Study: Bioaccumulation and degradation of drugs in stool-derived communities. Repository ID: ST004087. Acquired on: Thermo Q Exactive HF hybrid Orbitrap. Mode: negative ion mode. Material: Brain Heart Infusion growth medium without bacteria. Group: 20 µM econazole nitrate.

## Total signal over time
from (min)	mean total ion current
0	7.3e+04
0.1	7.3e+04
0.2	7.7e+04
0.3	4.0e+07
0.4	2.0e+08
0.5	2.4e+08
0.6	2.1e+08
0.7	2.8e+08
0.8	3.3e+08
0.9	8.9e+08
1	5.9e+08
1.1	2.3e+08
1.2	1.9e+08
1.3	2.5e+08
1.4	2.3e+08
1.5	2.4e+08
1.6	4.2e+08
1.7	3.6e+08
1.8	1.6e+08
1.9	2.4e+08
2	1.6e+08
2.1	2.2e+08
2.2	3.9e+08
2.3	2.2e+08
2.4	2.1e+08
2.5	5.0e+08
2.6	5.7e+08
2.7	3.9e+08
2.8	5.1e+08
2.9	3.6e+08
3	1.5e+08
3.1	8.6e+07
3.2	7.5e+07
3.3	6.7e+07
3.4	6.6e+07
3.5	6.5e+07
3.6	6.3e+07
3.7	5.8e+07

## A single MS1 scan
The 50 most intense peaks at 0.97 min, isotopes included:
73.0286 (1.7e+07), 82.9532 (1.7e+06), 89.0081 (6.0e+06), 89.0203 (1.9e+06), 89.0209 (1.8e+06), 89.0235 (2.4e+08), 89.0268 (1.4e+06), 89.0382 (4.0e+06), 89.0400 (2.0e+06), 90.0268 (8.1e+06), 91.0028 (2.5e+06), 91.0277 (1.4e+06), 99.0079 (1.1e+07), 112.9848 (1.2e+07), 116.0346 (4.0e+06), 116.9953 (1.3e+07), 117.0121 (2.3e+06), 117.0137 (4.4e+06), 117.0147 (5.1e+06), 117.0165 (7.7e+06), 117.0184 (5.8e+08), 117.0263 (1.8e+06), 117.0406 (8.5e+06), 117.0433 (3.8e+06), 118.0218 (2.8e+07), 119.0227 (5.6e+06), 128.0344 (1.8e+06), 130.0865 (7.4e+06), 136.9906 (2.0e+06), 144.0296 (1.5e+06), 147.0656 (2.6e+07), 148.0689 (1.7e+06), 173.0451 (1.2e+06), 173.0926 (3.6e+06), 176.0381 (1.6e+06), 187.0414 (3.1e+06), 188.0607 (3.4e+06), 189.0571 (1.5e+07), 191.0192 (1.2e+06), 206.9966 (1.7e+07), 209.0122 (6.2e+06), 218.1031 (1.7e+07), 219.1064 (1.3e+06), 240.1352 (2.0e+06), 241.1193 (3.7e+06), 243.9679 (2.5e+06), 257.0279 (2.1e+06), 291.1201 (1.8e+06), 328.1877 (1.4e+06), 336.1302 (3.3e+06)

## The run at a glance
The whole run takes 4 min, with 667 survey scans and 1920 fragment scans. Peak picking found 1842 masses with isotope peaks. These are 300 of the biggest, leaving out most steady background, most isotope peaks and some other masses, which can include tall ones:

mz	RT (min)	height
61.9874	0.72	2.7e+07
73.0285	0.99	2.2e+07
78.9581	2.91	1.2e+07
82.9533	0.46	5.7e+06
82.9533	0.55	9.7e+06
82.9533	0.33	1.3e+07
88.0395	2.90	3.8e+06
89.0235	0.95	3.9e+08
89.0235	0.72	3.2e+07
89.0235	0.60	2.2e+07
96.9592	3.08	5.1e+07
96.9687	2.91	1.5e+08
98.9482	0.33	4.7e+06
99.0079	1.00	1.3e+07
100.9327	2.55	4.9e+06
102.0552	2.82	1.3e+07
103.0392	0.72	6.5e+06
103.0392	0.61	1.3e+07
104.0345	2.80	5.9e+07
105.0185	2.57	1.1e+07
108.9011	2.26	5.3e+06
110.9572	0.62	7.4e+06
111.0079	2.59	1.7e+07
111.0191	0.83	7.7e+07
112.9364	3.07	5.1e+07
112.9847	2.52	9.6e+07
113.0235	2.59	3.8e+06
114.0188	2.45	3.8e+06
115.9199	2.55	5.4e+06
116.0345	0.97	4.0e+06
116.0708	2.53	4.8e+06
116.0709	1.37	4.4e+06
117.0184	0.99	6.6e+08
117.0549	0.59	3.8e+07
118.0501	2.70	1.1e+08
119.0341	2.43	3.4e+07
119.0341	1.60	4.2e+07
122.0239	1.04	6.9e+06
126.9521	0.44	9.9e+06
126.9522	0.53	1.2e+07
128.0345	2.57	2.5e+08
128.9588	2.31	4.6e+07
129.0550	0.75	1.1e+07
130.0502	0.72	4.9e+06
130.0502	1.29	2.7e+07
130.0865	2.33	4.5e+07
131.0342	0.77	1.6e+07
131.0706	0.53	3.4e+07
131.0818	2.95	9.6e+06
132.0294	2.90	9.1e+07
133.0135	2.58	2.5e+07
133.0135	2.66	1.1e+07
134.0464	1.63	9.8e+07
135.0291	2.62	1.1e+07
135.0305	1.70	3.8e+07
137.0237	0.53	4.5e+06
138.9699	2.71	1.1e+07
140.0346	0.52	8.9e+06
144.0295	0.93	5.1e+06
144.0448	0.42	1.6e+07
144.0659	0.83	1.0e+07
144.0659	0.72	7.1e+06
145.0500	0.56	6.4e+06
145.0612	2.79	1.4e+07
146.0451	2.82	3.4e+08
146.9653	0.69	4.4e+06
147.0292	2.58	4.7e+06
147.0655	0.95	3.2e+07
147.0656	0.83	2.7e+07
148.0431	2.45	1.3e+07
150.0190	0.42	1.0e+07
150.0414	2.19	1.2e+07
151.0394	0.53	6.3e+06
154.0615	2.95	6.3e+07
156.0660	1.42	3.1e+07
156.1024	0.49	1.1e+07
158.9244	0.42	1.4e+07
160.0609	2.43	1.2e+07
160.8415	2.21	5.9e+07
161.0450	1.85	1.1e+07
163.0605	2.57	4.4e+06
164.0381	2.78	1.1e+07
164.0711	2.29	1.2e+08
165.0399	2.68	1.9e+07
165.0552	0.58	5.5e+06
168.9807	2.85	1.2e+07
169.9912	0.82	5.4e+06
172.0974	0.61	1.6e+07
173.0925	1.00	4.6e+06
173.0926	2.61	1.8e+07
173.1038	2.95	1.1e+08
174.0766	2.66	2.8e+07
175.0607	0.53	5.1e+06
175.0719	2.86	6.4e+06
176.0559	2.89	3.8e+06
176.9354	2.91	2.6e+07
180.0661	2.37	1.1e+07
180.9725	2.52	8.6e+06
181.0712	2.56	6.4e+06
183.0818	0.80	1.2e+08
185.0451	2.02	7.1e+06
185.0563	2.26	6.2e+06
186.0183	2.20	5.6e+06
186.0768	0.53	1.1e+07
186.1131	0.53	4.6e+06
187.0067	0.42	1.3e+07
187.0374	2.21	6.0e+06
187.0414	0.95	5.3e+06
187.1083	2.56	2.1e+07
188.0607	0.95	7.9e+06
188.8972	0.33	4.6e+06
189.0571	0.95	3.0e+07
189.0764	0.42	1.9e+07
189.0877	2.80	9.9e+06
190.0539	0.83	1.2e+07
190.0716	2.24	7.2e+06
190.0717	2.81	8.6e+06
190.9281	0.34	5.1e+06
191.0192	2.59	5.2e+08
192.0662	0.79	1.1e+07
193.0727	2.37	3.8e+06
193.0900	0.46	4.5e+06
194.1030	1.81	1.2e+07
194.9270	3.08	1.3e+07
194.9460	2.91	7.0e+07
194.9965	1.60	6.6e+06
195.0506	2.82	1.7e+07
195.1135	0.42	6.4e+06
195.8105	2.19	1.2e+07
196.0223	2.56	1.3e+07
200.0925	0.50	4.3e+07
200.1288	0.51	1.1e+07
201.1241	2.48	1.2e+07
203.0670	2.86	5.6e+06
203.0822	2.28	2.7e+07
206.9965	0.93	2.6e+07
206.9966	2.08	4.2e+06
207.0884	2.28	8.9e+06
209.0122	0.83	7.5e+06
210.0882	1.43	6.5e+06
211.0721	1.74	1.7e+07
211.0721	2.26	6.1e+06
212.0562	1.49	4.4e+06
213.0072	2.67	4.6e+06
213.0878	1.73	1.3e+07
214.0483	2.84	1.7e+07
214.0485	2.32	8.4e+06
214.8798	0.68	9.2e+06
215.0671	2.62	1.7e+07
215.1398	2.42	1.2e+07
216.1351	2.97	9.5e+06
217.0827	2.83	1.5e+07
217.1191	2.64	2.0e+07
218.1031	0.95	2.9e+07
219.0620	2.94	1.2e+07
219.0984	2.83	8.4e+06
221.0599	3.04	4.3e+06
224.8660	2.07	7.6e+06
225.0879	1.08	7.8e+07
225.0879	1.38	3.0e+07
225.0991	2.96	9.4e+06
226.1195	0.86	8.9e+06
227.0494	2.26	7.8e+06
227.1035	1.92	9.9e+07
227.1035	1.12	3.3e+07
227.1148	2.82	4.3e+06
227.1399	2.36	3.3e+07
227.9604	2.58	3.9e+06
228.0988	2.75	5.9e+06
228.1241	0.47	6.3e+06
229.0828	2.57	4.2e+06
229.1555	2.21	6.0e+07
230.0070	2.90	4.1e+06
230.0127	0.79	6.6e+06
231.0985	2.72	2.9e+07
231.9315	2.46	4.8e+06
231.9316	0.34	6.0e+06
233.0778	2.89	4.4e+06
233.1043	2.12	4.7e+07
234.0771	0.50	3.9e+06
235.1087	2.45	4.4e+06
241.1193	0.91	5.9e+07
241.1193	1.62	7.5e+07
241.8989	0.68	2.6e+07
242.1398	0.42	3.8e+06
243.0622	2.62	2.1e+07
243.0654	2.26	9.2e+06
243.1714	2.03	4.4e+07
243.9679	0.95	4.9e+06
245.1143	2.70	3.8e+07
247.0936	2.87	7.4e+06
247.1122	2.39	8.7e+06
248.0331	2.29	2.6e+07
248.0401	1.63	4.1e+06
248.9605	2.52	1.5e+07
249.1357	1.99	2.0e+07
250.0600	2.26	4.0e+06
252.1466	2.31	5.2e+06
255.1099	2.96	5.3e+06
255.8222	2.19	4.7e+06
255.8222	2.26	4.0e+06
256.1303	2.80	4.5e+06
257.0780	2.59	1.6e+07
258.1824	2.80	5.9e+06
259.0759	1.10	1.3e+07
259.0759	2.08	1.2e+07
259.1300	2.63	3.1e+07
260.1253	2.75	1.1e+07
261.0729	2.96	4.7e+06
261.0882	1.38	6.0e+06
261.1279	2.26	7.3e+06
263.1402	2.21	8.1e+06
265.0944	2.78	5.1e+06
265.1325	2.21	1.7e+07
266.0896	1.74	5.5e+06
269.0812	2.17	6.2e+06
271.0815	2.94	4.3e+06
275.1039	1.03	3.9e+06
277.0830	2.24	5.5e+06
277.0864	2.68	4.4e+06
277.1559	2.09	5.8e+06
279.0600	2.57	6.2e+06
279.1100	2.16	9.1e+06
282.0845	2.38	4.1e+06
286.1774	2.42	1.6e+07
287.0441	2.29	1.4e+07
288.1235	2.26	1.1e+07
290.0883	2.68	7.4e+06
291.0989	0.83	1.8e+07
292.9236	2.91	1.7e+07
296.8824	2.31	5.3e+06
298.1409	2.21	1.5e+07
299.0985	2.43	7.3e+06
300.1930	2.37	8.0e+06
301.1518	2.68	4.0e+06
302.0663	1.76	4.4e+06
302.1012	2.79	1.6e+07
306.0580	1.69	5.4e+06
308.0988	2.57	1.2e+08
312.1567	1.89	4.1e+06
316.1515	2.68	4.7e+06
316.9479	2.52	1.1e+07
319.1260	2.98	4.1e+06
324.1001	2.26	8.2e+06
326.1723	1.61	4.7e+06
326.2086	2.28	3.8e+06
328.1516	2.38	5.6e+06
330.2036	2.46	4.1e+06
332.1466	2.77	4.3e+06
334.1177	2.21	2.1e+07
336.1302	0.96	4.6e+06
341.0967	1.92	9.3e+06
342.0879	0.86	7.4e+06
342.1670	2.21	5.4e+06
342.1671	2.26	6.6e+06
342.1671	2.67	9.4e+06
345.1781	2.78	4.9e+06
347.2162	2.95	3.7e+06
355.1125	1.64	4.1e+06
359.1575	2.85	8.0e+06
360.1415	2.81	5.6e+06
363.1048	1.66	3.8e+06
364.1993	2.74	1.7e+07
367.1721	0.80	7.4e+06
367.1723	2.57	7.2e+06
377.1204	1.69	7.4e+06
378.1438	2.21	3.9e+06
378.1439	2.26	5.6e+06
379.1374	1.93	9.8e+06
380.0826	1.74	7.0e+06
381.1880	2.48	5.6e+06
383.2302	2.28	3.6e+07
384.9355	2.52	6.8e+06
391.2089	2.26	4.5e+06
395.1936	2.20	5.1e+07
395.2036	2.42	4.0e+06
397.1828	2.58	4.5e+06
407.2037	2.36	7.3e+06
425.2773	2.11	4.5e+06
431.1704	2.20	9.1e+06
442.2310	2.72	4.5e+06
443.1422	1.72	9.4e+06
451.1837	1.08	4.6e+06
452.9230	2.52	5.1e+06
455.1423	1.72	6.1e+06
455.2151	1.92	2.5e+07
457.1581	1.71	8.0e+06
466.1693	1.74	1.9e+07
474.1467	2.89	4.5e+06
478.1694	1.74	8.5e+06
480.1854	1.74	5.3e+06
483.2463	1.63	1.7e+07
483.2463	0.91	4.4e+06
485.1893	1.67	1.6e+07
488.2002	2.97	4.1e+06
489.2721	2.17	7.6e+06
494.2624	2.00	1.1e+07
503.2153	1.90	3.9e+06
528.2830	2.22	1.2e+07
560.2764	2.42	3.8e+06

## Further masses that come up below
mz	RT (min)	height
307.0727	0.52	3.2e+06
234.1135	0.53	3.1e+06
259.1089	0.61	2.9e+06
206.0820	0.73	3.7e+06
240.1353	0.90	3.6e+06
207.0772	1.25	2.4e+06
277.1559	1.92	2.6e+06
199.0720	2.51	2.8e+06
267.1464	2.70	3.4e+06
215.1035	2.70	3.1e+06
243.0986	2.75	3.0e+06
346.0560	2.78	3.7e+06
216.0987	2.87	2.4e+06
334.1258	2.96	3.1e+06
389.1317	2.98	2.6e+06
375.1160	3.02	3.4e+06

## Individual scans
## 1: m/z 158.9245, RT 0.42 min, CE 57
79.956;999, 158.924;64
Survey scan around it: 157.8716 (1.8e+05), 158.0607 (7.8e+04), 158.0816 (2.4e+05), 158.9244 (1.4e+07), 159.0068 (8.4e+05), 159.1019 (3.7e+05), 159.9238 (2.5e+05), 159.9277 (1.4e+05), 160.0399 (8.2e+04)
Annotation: [M-H]- of CH4O3S3; best candidate, uncertain: (sulfodisulfanyl)methane, CSSS(=O)(=O)O. A better scan would help confirm this.
Ranked candidates for CH4O3S3 [M-H]-: 69% (sulfodisulfanyl)methane, CSSS(=O)(=O)O; 31% other

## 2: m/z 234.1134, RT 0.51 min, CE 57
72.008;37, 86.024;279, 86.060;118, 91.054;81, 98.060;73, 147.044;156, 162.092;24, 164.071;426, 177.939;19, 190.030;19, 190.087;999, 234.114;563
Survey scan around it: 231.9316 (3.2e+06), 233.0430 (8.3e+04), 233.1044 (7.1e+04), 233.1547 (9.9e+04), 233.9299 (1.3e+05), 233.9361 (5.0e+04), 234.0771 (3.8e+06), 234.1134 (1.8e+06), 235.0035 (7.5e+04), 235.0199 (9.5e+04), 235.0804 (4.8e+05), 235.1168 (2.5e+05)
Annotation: Likely Phe-C4:0, CCCC(=O)NC(Cc1ccccc1)C(=O)O (C13H17NO3, [M-H]-). Likely class: Carboxylic acids and derivatives. The spectrum may be mixed.
Ranked candidates for C13H17NO3 [M-H]-: 76% Phe-C4:0, CCCC(=O)NC(Cc1ccccc1)C(=O)O; 10% 2-(2-methylpropanoylamino)-3-phenylpropanoic acid, CC(C)C(=O)NC(Cc1ccccc1)C(=O)O; 14% other
Peak assignments: 86.024 C3H4NO2-; 86.060 C4H8NO-; 91.054 C7H7-; 98.060 C5H8NO-; 147.044 C9H7O2- (C4H9NO lost); 164.071 C9H10NO2- (C4H6O lost); 190.087 C11H12NO2- (C2H4O lost); 234.114 precursor

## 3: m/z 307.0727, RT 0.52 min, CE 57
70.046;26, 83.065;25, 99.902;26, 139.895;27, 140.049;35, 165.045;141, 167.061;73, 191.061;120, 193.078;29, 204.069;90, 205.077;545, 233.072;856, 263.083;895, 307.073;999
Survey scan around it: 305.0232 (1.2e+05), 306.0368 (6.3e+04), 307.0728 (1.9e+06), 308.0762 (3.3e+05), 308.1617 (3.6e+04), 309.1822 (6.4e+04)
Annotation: Likely Flazin, O=C(O)c1cc2c([nH]c3ccccc32)c(-c2ccc(CO)o2)n1 (C17H12N2O4, [M-H]-). Likely class: Harmala alkaloids.
Ranked candidates for C17H12N2O4 [M-H]-: 75% Flazin, O=C(O)c1cc2c([nH]c3ccccc32)c(-c2ccc(CO)o2)n1; 25% other
Peak assignments: 167.061 C11H7N2-; 191.061 C13H7N2-; 205.077 C14H9N2-; 233.072 C15H9N2O- (C2H2O3 lost); 263.083 C16H11N2O2- (CO2 lost); 307.073 precursor

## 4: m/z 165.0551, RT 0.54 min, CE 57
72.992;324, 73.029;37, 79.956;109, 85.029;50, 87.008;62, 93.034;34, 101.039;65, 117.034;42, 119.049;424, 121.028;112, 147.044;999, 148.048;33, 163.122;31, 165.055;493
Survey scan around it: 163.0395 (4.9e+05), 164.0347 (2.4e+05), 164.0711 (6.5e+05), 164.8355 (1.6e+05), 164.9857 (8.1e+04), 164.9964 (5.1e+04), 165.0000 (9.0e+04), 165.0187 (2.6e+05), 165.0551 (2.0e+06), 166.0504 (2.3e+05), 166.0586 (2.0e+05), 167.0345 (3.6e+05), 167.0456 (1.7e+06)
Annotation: [M-H]- of 3-phenyllactic acid (C9H10O3); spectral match. O=C(O)C(O)Cc1ccccc1. (Phenylpropanoids and polyketides / Phenylpropanoic acids).
Peak assignments: 72.992 C2HO3- (C7H8 lost); 101.039 C8H5- (CH2O2 + H2O lost); 117.034 C8H5O- (CH4O2 lost); 119.049 C8H7O- (CH2O2 lost); 147.044 C9H7O2- (H2O lost); 165.055 precursor

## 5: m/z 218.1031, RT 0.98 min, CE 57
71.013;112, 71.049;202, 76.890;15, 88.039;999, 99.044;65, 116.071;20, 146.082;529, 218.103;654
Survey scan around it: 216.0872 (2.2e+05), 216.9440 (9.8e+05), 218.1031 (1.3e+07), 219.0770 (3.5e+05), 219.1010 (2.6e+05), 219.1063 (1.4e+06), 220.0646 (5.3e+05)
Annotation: pantothenic acid, C9H17NO5, [M-H]-, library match (level 2). SMILES CC(C)(CO)C(O)C(=O)NCCC(=O)O Isomers are not excluded. Class: Organooxygen compounds.
Peak assignments: 71.013 C3H3O2-; 71.049 C4H7O-; 88.039 C3H6NO2-; 99.044 C5H7O2-; 116.071 C5H10NO2-; 146.082 C6H12NO3- (C3H4O2 lost); 218.103 precursor

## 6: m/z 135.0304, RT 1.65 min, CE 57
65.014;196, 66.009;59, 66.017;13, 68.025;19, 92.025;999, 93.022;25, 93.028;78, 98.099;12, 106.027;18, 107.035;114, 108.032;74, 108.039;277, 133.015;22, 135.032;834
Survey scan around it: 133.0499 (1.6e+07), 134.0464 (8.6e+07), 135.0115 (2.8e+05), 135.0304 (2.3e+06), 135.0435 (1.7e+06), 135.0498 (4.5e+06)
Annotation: Hypoxanthine, C5H4N4O, [M-H]-, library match (level 2). SMILES O=c1[nH]cnc2[nH]cnc12. (Organoheterocyclic compounds / Imidazopyrimidines).
Peak assignments: 65.014 C3HN2- (C2H2N2O lost); 92.025 C4H2N3- (HNCO lost); 107.035 C4H3N4- (CO lost); 135.032 precursor

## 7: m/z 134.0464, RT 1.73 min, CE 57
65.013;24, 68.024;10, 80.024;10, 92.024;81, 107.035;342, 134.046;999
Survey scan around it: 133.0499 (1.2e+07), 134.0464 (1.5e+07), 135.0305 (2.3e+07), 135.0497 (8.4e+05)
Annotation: Neutral formula C5H5N5 ([M-H]-); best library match Adenine, SMILES c1nc2[nH]cnc(N)c-2n1. Belongs to Organoheterocyclic compounds > Imidazopyrimidines.
Peak assignments: 65.013 C3HN2- (C2H3N3 lost); 80.024 C3H2N3- (C2H2N2 lost); 92.024 C4H2N3- (CH2N2 lost); 107.035 C4H3N4- (HCN lost); 134.046 precursor

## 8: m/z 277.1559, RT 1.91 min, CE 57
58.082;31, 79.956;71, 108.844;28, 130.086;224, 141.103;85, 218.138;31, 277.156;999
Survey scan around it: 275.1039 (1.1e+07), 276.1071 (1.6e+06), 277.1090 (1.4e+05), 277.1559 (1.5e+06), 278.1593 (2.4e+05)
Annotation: [M-H]- of C15H22N2O3; a weak lead is H-Phe-Leu-OH, CC(C)CC(NC(=O)C(N)Cc1ccccc1)C(=O)O or something close to it. Likely class: Carboxylic acids and derivatives. A better scan would help confirm this.
Ranked candidates for C15H22N2O3 [M-H]-: 26% H-Phe-Leu-OH, CC(C)CC(NC(=O)C(N)Cc1ccccc1)C(=O)O; 18% Phenylalanylisoleucine, CCC(C)C(NC(=O)C(N)Cc1ccccc1)C(=O)O; 56% other
Peak assignments: 130.086 C6H12NO2-; 141.103 C7H13N2O-; 277.156 precursor

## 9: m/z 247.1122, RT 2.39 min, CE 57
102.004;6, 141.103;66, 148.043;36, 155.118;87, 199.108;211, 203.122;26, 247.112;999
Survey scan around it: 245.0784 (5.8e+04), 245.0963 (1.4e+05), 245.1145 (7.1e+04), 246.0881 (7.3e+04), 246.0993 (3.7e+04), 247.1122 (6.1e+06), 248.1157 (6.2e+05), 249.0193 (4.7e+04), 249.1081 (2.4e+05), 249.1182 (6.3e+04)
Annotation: Likely CSCCC(NC(=O)C(N)C(C)C)C(=O)O or a close isomer (C10H20N2O3S, [M-H]-). Likely class: Carboxylic acids and derivatives.
Peak assignments: 141.103 C7H13N2O-; 148.043 C5H10NO2S- (C5H9NO lost); 155.118 C8H15N2O- (C2H4O2S lost); 199.108 C9H15N2O3- (CH4S lost); 203.122 C9H19N2OS- (CO2 lost); 247.112 precursor

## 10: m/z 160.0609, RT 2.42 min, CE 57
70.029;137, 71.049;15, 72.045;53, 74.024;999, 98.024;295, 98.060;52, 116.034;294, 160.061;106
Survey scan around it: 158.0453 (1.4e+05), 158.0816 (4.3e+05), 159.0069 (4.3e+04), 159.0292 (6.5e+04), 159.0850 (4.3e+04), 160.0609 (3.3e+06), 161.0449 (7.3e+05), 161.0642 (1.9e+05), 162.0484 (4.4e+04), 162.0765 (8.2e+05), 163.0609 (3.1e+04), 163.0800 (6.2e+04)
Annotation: Level 2: C6H11NO4 | [M-H]- | CC(=O)NC(C(=O)O)C(C)O.
Peak assignments: 70.029 C3H4NO- (C3H6O3 lost); 71.049 C4H7O- (C2H3NO3 lost); 72.045 C3H6NO- (C3H4O3 lost); 74.024 C2H4NO2- glycinate; 98.024 C4H4NO2- (C2H6O2 lost); 116.034 C4H6NO3- (C2H4O lost); 160.061 precursor

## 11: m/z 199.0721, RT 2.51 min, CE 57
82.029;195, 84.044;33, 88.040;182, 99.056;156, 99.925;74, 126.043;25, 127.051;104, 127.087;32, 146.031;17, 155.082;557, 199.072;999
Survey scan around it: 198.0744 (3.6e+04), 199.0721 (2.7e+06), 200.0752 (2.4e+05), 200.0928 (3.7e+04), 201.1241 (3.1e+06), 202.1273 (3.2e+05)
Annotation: Likely 2-[[(2S)-5-oxopyrrolidine-2-carbonyl]amino]propanoic acid, CC(NC(=O)C1CCC(=O)N1)C(=O)O or a close isomer (C8H12N2O4, [M-H]-). Likely class: Carboxylic acids and derivatives.
Peak assignments: 82.029 C4H4NO-; 84.044 C4H6NO-; 88.040 C3H6NO2-; 99.056 C4H7N2O-; 127.051 C5H7N2O2- (C3H4O2 lost); 127.087 C6H11N2O- (C2O3 lost); 155.082 C7H11N2O2- (CO2 lost); 199.072 precursor

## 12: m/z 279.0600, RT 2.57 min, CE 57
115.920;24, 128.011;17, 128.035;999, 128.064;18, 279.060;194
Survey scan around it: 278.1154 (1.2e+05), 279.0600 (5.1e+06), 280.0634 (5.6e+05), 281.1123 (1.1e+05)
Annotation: [M+Na-2H]- of C10H14N2O6; a weak lead is PyroGlu-Glu, O=C(O)CCC(NC(=O)C1CCC(=O)N1)C(=O)O or something close to it. Likely class: Carboxylic acids and derivatives. Another ion of the same compound would help confirm this.
Peak assignments: 128.035 C5H6NO3-; 279.060 precursor

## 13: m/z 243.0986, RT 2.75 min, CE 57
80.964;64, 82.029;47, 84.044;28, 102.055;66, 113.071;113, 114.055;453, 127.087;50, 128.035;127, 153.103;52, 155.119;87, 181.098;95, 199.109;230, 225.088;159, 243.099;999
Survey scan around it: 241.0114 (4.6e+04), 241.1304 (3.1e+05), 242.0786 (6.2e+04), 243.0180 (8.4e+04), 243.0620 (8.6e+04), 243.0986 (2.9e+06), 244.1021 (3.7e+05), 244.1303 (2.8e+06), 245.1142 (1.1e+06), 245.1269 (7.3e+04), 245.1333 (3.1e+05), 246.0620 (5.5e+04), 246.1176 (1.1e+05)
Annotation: [M-H]- of C10H16N2O5; a weak lead is Prolylglutamic acid, O=C(O)CCC(NC(=O)C1CCCN1)C(=O)O or something close to it. Likely class: Carboxylic acids and derivatives.
Peak assignments: 82.029 C4H4NO-; 84.044 C4H6NO-; 102.055 C4H8NO2-; 113.071 C5H9N2O-; 114.055 C5H8NO2-; 127.087 C6H11N2O-; 128.035 C5H6NO3-; 153.103 C8H13N2O- (C2H2O4 lost); 155.119 C8H15N2O- (C2O4 lost); 181.098 C9H13N2O2- (CH2O3 lost); 199.109 C9H15N2O3- (CO2 lost); 225.088 C10H13N2O4- (H2O lost); 243.099 precursor

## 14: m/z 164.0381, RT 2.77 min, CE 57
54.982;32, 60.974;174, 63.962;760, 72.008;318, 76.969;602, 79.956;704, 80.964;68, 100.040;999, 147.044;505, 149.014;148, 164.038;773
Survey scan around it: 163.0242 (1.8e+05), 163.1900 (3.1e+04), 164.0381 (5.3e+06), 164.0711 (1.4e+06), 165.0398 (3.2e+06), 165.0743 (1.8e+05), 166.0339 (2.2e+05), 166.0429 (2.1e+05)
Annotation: C5H11NO3S, seen as [M-H]-. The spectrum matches Methionine sulfoxide, CS(=O)CCC(N)C(=O)O (MSI level 2). Compound class: Organic acids and derivatives / Carboxylic acids and derivatives.
Peak assignments: 60.974 CHOS-; 72.008 C2H2NO2- (C3H8OS lost); 76.969 CHO2S- (C4H9NO lost); 80.964 HO3S- (C5H9N lost); 100.040 C4H6NO2- (CH4OS lost); 164.038 precursor

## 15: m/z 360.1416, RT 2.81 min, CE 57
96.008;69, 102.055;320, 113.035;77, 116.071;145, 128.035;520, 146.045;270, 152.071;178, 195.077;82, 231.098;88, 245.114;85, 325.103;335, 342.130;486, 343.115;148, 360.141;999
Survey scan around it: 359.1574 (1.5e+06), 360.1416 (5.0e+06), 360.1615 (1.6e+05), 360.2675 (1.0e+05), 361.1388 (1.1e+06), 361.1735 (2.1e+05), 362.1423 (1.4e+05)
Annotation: Likely Asp-Val-Glu, CC(C)C(NC(=O)C(N)CC(=O)O)C(=O)NC(CCC(=O)O)C(=O)O or a close isomer (C14H23N3O8, [M-H]-). Likely class: Polypeptides.
Peak assignments: 96.008 C4H2NO2-; 102.055 C4H8NO2-; 113.035 C4H5N2O2-; 116.071 C5H10NO2-; 128.035 C5H6NO3-; 146.045 C5H8NO4-; 152.071 C8H10NO2-; 195.077 C9H11N2O3-; 231.098 C9H15N2O5-; 245.114 C10H17N2O5-; 325.103 C14H17N2O7- (H2O + NH3 lost); 342.130 C14H20N3O7- (H2O lost); 343.115 C14H19N2O8- (NH3 lost); 360.141 precursor

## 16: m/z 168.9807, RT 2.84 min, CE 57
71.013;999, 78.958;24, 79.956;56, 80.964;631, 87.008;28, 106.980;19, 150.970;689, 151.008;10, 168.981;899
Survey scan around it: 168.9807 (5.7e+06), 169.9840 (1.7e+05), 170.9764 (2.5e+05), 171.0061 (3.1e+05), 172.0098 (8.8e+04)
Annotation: Likely 3-sulfolactic acid, O=C(O)C(O)CS(=O)(=O)O (C3H6O6S, [M-H]-).
Ranked candidates for C3H6O6S [M-H]-: 77% 3-sulfolactic acid, O=C(O)C(O)CS(=O)(=O)O; 23% other
Peak assignments: 71.013 C3H3O2- (H2O4S lost); 80.964 HO3S- (C3H4O3 lost); 150.970 C3H3O5S- (H2O lost); 168.981 precursor

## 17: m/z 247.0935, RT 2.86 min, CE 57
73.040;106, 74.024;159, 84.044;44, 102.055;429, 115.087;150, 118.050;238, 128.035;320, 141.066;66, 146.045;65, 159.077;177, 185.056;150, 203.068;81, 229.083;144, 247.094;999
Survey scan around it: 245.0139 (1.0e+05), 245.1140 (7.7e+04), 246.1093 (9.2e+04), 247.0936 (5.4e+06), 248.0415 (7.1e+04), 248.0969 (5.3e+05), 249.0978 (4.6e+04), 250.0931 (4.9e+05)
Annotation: [M-H]- of C9H16N2O6; a weak lead is Thr-Glu, CC(O)C(N)C(=O)NC(CCC(=O)O)C(=O)O or something close to it. Likely class: Carboxylic acids and derivatives.
Peak assignments: 73.040 C2H5N2O-; 74.024 C2H4NO2-; 84.044 C4H6NO-; 102.055 C4H8NO2-; 115.087 C5H11N2O-; 118.050 C4H8NO3-; 128.035 C5H6NO3-; 141.066 C6H9N2O2-; 146.045 C5H8NO4-; 159.077 C6H11N2O3- (C3H4O3 lost); 185.056 C7H9N2O4- (C2H6O2 lost); 229.083 C9H13N2O5- (H2O lost); 247.094 precursor

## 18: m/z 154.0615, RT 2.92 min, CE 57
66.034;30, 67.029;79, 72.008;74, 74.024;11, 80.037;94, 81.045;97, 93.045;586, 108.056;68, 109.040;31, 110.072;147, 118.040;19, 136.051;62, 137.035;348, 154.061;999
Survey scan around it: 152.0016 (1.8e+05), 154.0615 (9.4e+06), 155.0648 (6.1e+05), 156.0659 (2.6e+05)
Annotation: [M-H]- of histidine (C6H9N3O2); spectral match. NC(Cc1cnc[nH]1)C(=O)O. Class: Organic acids and derivatives / Carboxylic acids and derivatives.
Peak assignments: 66.034 C4H4N- (C2H4N2O2 lost); 67.029 C3H3N2- (C3H5NO2 lost); 72.008 C2H2NO2- (C4H6N2 lost); 74.024 C2H4NO2- glycinate; 81.045 C4H5N2- (C2H3NO2 lost); 93.045 C5H5N2- (CH3NO2 lost); 108.056 C5H6N3- (CH2O2 lost); 109.040 C5H5N2O- (CH3NO lost); 110.072 C5H8N3- (CO2 lost); 118.040 C6H4N3- (2 H2O lost); 136.051 C6H6N3O- (H2O lost); 137.035 C6H5N2O2- (NH3 lost); 154.061 precursor

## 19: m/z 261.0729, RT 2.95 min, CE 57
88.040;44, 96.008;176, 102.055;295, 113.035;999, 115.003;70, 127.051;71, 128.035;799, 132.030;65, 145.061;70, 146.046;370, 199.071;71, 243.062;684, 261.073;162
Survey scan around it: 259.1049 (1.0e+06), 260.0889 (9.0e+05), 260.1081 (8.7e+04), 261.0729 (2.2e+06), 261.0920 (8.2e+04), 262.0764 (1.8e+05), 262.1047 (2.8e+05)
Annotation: [M-H]- of Asp-Glu (C9H14N2O7); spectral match. C(CCC(=O)O)(NC(=O)C(N)CC(=O)O)C(=O)O Regioisomers cannot be ruled out by MS2. Belongs to Carboxylic acids and derivatives.
Peak assignments: 96.008 C4H2NO2-; 102.055 C4H8NO2-; 113.035 C4H5N2O2-; 128.035 C5H6NO3-; 146.046 C5H8NO4-; 199.071 C8H11N2O4- (CH2O3 lost); 243.062 C9H11N2O6- (H2O lost); 261.073 precursor

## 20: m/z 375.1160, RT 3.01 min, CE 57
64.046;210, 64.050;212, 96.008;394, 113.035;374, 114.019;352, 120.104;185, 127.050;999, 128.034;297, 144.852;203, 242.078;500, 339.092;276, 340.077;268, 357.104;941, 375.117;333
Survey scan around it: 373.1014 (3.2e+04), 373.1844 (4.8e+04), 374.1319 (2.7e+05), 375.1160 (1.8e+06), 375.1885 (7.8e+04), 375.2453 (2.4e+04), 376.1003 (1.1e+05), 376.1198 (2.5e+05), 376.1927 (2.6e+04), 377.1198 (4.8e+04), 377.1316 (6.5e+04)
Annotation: Likely Asp-Glu-Asn, NC(=O)CC(NC(=O)C(CCC(=O)O)NC(=O)C(N)CC(=O)O)C(=O)O or a close isomer (C13H20N4O9, [M-H]-). Likely class: Polypeptides.
Peak assignments: 96.008 C4H2NO2-; 113.035 C4H5N2O2-; 114.019 C4H4NO3-; 127.050 C5H7N2O2-; 128.034 C5H6NO3-; 339.092 C13H15N4O7- (2 H2O lost); 340.077 C13H14N3O8- (H2O + NH3 lost); 357.104 C13H17N4O8- (H2O lost)

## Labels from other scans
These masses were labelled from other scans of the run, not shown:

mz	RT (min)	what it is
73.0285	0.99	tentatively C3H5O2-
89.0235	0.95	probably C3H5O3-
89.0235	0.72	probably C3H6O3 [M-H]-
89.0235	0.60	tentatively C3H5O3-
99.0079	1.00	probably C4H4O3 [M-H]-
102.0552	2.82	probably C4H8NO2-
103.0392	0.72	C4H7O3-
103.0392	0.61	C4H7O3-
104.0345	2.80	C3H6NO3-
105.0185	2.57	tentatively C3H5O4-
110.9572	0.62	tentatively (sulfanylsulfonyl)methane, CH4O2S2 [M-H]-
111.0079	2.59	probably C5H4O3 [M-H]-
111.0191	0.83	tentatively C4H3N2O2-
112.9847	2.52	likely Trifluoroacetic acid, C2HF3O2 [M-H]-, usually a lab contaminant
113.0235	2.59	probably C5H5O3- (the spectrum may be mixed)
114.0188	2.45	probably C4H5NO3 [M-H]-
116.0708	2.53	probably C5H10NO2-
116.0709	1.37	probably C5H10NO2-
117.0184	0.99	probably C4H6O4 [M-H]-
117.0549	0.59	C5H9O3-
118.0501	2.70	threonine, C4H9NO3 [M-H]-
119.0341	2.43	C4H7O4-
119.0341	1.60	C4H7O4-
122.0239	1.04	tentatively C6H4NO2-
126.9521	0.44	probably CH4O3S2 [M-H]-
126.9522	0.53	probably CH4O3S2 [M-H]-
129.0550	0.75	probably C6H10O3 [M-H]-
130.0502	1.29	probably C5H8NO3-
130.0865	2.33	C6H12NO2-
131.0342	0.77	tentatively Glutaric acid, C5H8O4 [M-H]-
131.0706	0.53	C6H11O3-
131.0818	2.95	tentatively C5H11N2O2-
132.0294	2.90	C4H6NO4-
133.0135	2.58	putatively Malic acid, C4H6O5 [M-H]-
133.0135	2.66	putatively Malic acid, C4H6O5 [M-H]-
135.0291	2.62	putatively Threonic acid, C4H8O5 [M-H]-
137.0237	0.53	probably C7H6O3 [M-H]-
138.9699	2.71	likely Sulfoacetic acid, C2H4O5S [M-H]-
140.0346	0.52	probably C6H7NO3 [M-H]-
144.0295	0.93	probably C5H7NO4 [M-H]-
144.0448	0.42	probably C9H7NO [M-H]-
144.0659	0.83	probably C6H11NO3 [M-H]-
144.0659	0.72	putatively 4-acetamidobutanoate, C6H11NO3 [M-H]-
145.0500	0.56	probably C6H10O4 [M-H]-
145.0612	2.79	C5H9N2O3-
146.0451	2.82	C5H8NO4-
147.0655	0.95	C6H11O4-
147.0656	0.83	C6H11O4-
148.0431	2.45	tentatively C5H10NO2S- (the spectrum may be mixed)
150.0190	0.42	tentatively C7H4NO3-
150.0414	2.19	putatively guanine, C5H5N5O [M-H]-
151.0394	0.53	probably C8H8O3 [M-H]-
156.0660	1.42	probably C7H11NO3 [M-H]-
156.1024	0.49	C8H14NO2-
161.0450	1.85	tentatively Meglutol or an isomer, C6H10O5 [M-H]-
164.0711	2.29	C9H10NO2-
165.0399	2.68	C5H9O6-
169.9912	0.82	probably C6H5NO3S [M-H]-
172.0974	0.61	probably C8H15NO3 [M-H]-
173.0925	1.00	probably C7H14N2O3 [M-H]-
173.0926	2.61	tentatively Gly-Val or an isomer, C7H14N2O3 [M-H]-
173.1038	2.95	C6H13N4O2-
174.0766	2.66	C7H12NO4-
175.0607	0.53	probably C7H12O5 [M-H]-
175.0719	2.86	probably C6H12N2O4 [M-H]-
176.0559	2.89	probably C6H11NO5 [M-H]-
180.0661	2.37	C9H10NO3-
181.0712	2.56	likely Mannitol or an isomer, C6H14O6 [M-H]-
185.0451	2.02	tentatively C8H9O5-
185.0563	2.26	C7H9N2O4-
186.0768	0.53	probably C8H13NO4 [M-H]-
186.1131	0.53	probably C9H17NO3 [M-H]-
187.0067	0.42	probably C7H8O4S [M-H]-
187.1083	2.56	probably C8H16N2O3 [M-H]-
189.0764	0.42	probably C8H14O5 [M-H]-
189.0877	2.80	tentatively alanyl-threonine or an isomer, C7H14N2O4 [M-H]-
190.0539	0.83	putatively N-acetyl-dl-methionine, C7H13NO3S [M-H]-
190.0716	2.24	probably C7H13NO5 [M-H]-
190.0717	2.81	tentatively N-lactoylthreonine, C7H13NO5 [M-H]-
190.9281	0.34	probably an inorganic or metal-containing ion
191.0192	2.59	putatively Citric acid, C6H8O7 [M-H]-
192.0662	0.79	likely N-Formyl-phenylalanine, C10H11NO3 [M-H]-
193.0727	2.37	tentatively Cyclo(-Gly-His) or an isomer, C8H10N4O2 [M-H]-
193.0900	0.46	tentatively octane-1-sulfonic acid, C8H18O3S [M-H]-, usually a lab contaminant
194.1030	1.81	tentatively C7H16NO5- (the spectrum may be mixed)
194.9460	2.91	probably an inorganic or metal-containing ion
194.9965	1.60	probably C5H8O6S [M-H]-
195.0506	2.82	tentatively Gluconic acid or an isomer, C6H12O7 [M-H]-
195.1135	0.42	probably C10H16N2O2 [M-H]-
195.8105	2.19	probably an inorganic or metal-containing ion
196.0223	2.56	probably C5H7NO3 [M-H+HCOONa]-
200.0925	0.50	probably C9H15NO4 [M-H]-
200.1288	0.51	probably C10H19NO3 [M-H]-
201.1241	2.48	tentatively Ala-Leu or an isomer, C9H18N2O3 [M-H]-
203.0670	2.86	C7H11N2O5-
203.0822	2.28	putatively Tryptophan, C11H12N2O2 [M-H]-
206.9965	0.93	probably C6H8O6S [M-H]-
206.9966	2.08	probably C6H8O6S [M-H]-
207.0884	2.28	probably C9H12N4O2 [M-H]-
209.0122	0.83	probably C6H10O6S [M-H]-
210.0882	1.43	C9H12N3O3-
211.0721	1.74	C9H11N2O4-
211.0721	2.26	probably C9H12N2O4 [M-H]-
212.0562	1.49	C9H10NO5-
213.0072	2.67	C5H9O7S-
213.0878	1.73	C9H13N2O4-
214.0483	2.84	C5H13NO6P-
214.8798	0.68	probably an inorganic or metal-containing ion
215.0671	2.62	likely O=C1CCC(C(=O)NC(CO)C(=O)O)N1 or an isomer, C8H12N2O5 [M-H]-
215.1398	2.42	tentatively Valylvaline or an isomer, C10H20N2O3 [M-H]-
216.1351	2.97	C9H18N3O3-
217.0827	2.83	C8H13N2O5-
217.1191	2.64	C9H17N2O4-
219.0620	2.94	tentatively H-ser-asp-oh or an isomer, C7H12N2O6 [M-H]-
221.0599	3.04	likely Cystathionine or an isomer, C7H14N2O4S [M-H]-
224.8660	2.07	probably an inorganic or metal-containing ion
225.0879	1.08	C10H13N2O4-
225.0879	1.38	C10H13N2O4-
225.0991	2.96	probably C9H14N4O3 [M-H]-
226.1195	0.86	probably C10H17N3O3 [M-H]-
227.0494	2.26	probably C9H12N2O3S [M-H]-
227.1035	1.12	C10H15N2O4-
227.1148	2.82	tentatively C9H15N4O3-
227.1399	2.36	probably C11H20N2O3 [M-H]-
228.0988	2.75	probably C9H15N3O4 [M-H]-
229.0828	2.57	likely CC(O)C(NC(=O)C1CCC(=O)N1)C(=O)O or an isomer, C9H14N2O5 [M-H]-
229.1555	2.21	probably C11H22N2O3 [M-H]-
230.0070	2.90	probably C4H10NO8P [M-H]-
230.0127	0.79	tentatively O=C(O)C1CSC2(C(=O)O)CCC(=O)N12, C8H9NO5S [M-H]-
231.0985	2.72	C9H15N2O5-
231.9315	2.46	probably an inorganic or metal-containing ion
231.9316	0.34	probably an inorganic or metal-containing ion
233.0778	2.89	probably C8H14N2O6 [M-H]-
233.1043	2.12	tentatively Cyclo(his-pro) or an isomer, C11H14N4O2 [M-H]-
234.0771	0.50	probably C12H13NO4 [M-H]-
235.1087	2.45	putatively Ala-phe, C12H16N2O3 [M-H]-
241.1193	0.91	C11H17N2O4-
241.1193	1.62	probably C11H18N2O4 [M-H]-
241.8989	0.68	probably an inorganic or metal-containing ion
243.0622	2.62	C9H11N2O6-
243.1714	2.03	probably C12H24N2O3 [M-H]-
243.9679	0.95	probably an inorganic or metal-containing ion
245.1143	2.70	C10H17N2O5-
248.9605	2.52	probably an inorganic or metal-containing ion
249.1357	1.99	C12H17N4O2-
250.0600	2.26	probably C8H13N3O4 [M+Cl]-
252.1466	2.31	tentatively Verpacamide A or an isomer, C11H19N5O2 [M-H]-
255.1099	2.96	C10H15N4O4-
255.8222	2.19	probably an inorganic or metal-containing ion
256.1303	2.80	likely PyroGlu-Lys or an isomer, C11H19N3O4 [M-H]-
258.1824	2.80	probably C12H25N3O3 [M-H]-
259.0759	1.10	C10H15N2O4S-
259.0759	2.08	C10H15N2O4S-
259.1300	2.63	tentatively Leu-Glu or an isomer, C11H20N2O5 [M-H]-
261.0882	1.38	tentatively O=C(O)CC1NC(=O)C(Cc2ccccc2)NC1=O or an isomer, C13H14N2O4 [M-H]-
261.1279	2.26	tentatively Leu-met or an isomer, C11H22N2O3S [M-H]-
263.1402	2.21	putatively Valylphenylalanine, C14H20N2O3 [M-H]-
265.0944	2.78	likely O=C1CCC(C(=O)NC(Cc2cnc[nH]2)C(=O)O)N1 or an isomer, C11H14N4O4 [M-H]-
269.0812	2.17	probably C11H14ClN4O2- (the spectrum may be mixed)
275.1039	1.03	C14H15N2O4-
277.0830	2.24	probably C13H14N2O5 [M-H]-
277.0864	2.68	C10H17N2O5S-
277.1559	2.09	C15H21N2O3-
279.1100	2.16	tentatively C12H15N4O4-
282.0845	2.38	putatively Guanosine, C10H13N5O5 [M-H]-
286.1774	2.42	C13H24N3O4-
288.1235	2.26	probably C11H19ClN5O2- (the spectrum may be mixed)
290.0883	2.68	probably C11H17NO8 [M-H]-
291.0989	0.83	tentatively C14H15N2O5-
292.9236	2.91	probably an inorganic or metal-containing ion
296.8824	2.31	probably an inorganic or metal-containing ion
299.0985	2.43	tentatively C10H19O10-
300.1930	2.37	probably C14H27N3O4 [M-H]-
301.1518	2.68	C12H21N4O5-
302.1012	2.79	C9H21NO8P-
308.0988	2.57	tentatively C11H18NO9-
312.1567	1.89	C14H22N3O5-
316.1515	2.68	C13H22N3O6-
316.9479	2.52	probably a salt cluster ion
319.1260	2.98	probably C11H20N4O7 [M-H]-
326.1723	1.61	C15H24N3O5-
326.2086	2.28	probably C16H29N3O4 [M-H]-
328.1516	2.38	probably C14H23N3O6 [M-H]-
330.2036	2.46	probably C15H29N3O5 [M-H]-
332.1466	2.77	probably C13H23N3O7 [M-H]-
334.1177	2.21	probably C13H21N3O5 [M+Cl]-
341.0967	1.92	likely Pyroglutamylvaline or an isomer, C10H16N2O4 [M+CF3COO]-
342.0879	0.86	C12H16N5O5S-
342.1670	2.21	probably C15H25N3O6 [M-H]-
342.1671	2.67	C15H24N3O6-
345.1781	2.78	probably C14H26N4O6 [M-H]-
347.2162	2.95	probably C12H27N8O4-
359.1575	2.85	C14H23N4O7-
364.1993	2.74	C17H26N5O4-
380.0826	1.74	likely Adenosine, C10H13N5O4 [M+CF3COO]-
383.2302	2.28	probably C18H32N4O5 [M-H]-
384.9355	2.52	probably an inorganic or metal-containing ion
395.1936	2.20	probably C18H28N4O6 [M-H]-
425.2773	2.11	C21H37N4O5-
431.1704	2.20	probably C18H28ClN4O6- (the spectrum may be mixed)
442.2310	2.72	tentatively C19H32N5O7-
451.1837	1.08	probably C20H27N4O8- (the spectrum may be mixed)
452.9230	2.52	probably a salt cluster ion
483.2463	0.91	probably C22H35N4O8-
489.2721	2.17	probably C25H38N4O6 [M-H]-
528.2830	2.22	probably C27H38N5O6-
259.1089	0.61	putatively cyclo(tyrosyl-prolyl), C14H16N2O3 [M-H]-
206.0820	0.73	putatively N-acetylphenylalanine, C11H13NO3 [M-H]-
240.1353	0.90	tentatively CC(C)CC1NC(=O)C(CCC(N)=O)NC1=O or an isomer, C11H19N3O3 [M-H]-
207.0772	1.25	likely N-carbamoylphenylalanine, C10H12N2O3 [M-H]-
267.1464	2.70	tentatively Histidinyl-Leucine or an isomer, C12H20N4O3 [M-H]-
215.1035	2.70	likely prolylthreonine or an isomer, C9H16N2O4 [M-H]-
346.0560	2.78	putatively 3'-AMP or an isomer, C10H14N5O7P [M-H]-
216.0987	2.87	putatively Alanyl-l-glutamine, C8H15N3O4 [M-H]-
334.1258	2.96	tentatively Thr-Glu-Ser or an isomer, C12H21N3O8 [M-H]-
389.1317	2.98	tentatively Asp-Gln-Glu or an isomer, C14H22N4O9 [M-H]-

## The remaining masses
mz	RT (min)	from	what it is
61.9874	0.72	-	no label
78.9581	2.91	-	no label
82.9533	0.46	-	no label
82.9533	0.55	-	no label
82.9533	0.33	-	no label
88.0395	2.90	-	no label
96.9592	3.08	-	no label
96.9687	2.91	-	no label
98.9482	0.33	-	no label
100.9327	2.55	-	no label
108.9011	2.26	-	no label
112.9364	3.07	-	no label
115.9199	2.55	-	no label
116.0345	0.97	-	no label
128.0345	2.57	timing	probably [M-H]- of the molecule that gives 196.0223 (C5H7NO3)
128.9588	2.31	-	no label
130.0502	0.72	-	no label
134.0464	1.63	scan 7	putatively Adenine, C5H5N5 [M-H]-
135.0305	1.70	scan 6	putatively Hypoxanthine, C5H4N4O [M-H]-
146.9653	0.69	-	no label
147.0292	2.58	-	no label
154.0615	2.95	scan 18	putatively histidine, C6H9N3O2 [M-H]-
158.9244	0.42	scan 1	tentatively (sulfodisulfanyl)methane, CH4O3S3 [M-H]-
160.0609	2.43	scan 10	putatively CC(=O)NC(C(=O)O)C(C)O, C6H11NO4 [M-H]-
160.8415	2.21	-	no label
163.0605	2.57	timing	probably [M-H-H2O]- of the molecule that gives 181.0712 (likely Mannitol or an isomer)
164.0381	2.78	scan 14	putatively Methionine sulfoxide, C5H11NO3S [M-H]-
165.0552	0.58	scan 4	putatively 3-phenyllactic acid, C9H10O3 [M-H]-
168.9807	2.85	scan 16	likely 3-sulfolactic acid, C3H6O6S [M-H]-
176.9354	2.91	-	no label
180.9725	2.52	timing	probably [M-H+HCOONa]- of the molecule that gives 112.9847 (likely Trifluoroacetic acid), usually a lab contaminant
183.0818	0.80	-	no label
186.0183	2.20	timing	probably [M+Cl]- of the molecule that gives 150.0414 (putatively guanine)
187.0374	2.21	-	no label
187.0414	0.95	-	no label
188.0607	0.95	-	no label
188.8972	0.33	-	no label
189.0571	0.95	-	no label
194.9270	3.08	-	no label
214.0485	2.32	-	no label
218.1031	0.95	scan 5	putatively pantothenic acid, C9H17NO5 [M-H]-
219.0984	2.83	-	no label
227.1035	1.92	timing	probably [M-H]- of the molecule that gives 341.0967 (likely Pyroglutamylvaline or an isomer)
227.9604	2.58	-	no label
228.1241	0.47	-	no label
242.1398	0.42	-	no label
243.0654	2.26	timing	probably [M+Cl]- of the molecule that gives 207.0884 (C9H12N4O2)
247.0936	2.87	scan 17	tentatively Thr-Glu or an isomer, C9H16N2O6 [M-H]-
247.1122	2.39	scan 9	likely CSCCC(NC(=O)C(N)C(C)C)C(=O)O or an isomer, C10H20N2O3S [M-H]-
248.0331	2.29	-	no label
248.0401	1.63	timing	probably [M+CF3COO]- of the molecule that gives 134.0464 (putatively Adenine)
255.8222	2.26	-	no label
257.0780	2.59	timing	probably [M-H]- of the molecule that gives 279.0600 (tentatively PyroGlu-Glu or an isomer)
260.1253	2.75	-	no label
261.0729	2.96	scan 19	putatively Asp-Glu, C9H14N2O7 [M-H]-
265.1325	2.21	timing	probably [M+Cl]- of the molecule that gives 229.1555 (C11H22N2O3)
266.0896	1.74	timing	probably [M-H]- of the molecule that gives 380.0826 (likely Adenosine)
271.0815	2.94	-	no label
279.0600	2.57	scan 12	tentatively PyroGlu-Glu or an isomer, C10H14N2O6 [M+Na-2H]-
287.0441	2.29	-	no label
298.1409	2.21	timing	probably [M-H]- of the molecule that gives 334.1177 (C13H21N3O5)
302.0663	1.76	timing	probably [M+Cl]- of the molecule that gives 380.0826 (likely Adenosine)
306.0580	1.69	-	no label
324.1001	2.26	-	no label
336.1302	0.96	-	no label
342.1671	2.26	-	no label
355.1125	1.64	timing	probably [M+CF3COO]- of the molecule that gives 241.1193 (C11H18N2O4)
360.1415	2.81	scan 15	likely Asp-Val-Glu or an isomer, C14H23N3O8 [M-H]-
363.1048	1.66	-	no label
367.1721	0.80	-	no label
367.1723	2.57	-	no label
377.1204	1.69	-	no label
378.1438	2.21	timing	probably [M+Cl]- of the molecule that gives 342.1670 (C15H25N3O6)
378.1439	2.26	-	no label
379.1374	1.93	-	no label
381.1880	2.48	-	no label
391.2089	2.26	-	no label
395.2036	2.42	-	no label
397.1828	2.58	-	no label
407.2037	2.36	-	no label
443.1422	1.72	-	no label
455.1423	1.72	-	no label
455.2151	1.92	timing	probably [2M-H]- of the molecule that gives 341.0967 (likely Pyroglutamylvaline or an isomer)
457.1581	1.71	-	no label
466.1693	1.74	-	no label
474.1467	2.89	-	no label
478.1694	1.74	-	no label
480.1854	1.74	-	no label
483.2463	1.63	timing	probably [2M-H]- of the molecule that gives 241.1193 (C11H18N2O4)
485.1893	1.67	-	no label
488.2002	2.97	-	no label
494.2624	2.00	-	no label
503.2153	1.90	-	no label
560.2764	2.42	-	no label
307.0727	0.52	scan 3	likely Flazin, C17H12N2O4 [M-H]-
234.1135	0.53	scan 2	likely Phe-C4:0, C13H17NO3 [M-H]- (the spectrum may be mixed)
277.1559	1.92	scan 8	tentatively H-Phe-Leu-OH or an isomer, C15H22N2O3 [M-H]-
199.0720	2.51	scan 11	likely 2-[[(2S)-5-oxopyrrolidine-2-carbonyl]amino]propanoic acid or an isomer, C8H12N2O4 [M-H]-
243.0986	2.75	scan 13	tentatively Prolylglutamic acid or an isomer, C10H16N2O5 [M-H]-
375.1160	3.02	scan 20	likely Asp-Glu-Asn or an isomer, C13H20N4O9 [M-H]-

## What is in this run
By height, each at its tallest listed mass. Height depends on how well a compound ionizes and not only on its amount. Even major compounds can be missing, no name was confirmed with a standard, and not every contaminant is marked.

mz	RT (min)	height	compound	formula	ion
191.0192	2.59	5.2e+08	putatively Citric acid	C6H8O7	[M-H]-
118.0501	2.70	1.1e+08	threonine	C4H9NO3	[M-H]-
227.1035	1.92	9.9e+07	likely Pyroglutamylvaline or an isomer	C10H16N2O4	probably [M-H]-
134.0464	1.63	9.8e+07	putatively Adenine	C5H5N5	[M-H]-
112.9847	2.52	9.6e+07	likely Trifluoroacetic acid, usually a lab contaminant	C2HF3O2	[M-H]-
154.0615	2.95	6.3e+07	putatively histidine	C6H9N3O2	[M-H]-
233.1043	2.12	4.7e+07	tentatively Cyclo(his-pro) or an isomer	C11H14N4O2	[M-H]-
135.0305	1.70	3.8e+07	putatively Hypoxanthine	C5H4N4O	[M-H]-
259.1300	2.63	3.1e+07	tentatively Leu-Glu or an isomer	C11H20N2O5	[M-H]-
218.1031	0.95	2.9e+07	putatively pantothenic acid	C9H17NO5	[M-H]-
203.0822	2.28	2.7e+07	putatively Tryptophan	C11H12N2O2	[M-H]-
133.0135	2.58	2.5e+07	putatively Malic acid	C4H6O5	[M-H]-
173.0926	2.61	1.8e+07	tentatively Gly-Val or an isomer	C7H14N2O3	[M-H]-
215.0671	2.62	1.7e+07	likely O=C1CCC(C(=O)NC(CO)C(=O)O)N1 or an isomer	C8H12N2O5	[M-H]-
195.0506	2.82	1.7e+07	tentatively Gluconic acid or an isomer	C6H12O7	[M-H]-
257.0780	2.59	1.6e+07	tentatively PyroGlu-Glu or an isomer	C10H14N2O6	probably [M-H]-
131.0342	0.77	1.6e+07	tentatively Glutaric acid	C5H8O4	[M-H]-
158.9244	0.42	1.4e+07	tentatively (sulfodisulfanyl)methane	CH4O3S3	[M-H]-
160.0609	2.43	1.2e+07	putatively CC(=O)NC(C(=O)O)C(C)O	C6H11NO4	[M-H]-
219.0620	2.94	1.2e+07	tentatively H-ser-asp-oh or an isomer	C7H12N2O6	[M-H]-
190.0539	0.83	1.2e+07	putatively N-acetyl-dl-methionine	C7H13NO3S	[M-H]-
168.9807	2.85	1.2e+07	likely 3-sulfolactic acid	C3H6O6S	[M-H]-
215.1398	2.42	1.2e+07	tentatively Valylvaline or an isomer	C10H20N2O3	[M-H]-
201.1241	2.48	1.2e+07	tentatively Ala-Leu or an isomer	C9H18N2O3	[M-H]-
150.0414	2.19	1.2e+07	putatively guanine	C5H5N5O	[M-H]-
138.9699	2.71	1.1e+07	likely Sulfoacetic acid	C2H4O5S	[M-H]-
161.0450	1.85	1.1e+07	tentatively Meglutol or an isomer	C6H10O5	[M-H]-
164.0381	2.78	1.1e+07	putatively Methionine sulfoxide	C5H11NO3S	[M-H]-
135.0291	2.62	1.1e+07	putatively Threonic acid	C4H8O5	[M-H]-
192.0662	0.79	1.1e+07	likely N-Formyl-phenylalanine	C10H11NO3	[M-H]-
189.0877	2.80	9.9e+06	tentatively alanyl-threonine or an isomer	C7H14N2O4	[M-H]-
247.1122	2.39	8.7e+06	likely CSCCC(NC(=O)C(N)C(C)C)C(=O)O or an isomer	C10H20N2O3S	[M-H]-
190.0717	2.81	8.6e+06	tentatively N-lactoylthreonine	C7H13NO5	[M-H]-
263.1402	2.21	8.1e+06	putatively Valylphenylalanine	C14H20N2O3	[M-H]-
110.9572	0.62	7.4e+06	tentatively (sulfanylsulfonyl)methane	CH4O2S2	[M-H]-
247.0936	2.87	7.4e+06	tentatively Thr-Glu or an isomer	C9H16N2O6	[M-H]-
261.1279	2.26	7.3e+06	tentatively Leu-met or an isomer	C11H22N2O3S	[M-H]-
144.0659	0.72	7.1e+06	putatively 4-acetamidobutanoate	C6H11NO3	[M-H]-
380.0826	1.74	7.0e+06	likely Adenosine	C10H13N5O4	[M+CF3COO]-
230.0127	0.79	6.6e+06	tentatively O=C(O)C1CSC2(C(=O)O)CCC(=O)N12	C8H9NO5S	[M-H]-
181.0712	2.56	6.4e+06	likely Mannitol or an isomer	C6H14O6	[M-H]-
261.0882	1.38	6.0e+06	tentatively O=C(O)CC1NC(=O)C(Cc2ccccc2)NC1=O or an isomer	C13H14N2O4	[M-H]-
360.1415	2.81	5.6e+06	likely Asp-Val-Glu or an isomer	C14H23N3O8	[M-H]-
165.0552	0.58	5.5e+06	putatively 3-phenyllactic acid	C9H10O3	[M-H]-
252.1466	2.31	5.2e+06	tentatively Verpacamide A or an isomer	C11H19N5O2	[M-H]-
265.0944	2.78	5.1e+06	likely O=C1CCC(C(=O)NC(Cc2cnc[nH]2)C(=O)O)N1 or an isomer	C11H14N4O4	[M-H]-
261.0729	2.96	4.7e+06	putatively Asp-Glu	C9H14N2O7	[M-H]-
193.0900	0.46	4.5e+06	tentatively octane-1-sulfonic acid, usually a lab contaminant	C8H18O3S	[M-H]-
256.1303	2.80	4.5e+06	likely PyroGlu-Lys or an isomer	C11H19N3O4	[M-H]-
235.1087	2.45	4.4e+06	putatively Ala-phe	C12H16N2O3	[M-H]-
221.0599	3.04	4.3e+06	likely Cystathionine or an isomer	C7H14N2O4S	[M-H]-
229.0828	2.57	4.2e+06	likely CC(O)C(NC(=O)C1CCC(=O)N1)C(=O)O or an isomer	C9H14N2O5	[M-H]-
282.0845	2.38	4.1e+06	putatively Guanosine	C10H13N5O5	[M-H]-
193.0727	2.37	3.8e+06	tentatively Cyclo(-Gly-His) or an isomer	C8H10N4O2	[M-H]-
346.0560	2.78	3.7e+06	putatively 3'-AMP or an isomer	C10H14N5O7P	[M-H]-
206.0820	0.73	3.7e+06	putatively N-acetylphenylalanine	C11H13NO3	[M-H]-
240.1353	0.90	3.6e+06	tentatively CC(C)CC1NC(=O)C(CCC(N)=O)NC1=O or an isomer	C11H19N3O3	[M-H]-
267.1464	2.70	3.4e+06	tentatively Histidinyl-Leucine or an isomer	C12H20N4O3	[M-H]-
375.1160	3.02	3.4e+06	likely Asp-Glu-Asn or an isomer	C13H20N4O9	[M-H]-
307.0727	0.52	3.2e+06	likely Flazin	C17H12N2O4	[M-H]-
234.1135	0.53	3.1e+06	likely Phe-C4:0 (the spectrum may be mixed)	C13H17NO3	[M-H]-
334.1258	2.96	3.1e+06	tentatively Thr-Glu-Ser or an isomer	C12H21N3O8	[M-H]-
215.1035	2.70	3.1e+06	likely prolylthreonine or an isomer	C9H16N2O4	[M-H]-
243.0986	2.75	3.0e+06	tentatively Prolylglutamic acid or an isomer	C10H16N2O5	[M-H]-
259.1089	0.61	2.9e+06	putatively cyclo(tyrosyl-prolyl)	C14H16N2O3	[M-H]-
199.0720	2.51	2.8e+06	likely 2-[[(2S)-5-oxopyrrolidine-2-carbonyl]amino]propanoic acid or an isomer	C8H12N2O4	[M-H]-
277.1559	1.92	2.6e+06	tentatively H-Phe-Leu-OH or an isomer	C15H22N2O3	[M-H]-
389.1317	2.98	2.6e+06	tentatively Asp-Gln-Glu or an isomer	C14H22N4O9	[M-H]-
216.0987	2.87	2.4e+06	putatively Alanyl-l-glutamine	C8H15N3O4	[M-H]-
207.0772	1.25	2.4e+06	likely N-carbamoylphenylalanine	C10H12N2O3	[M-H]-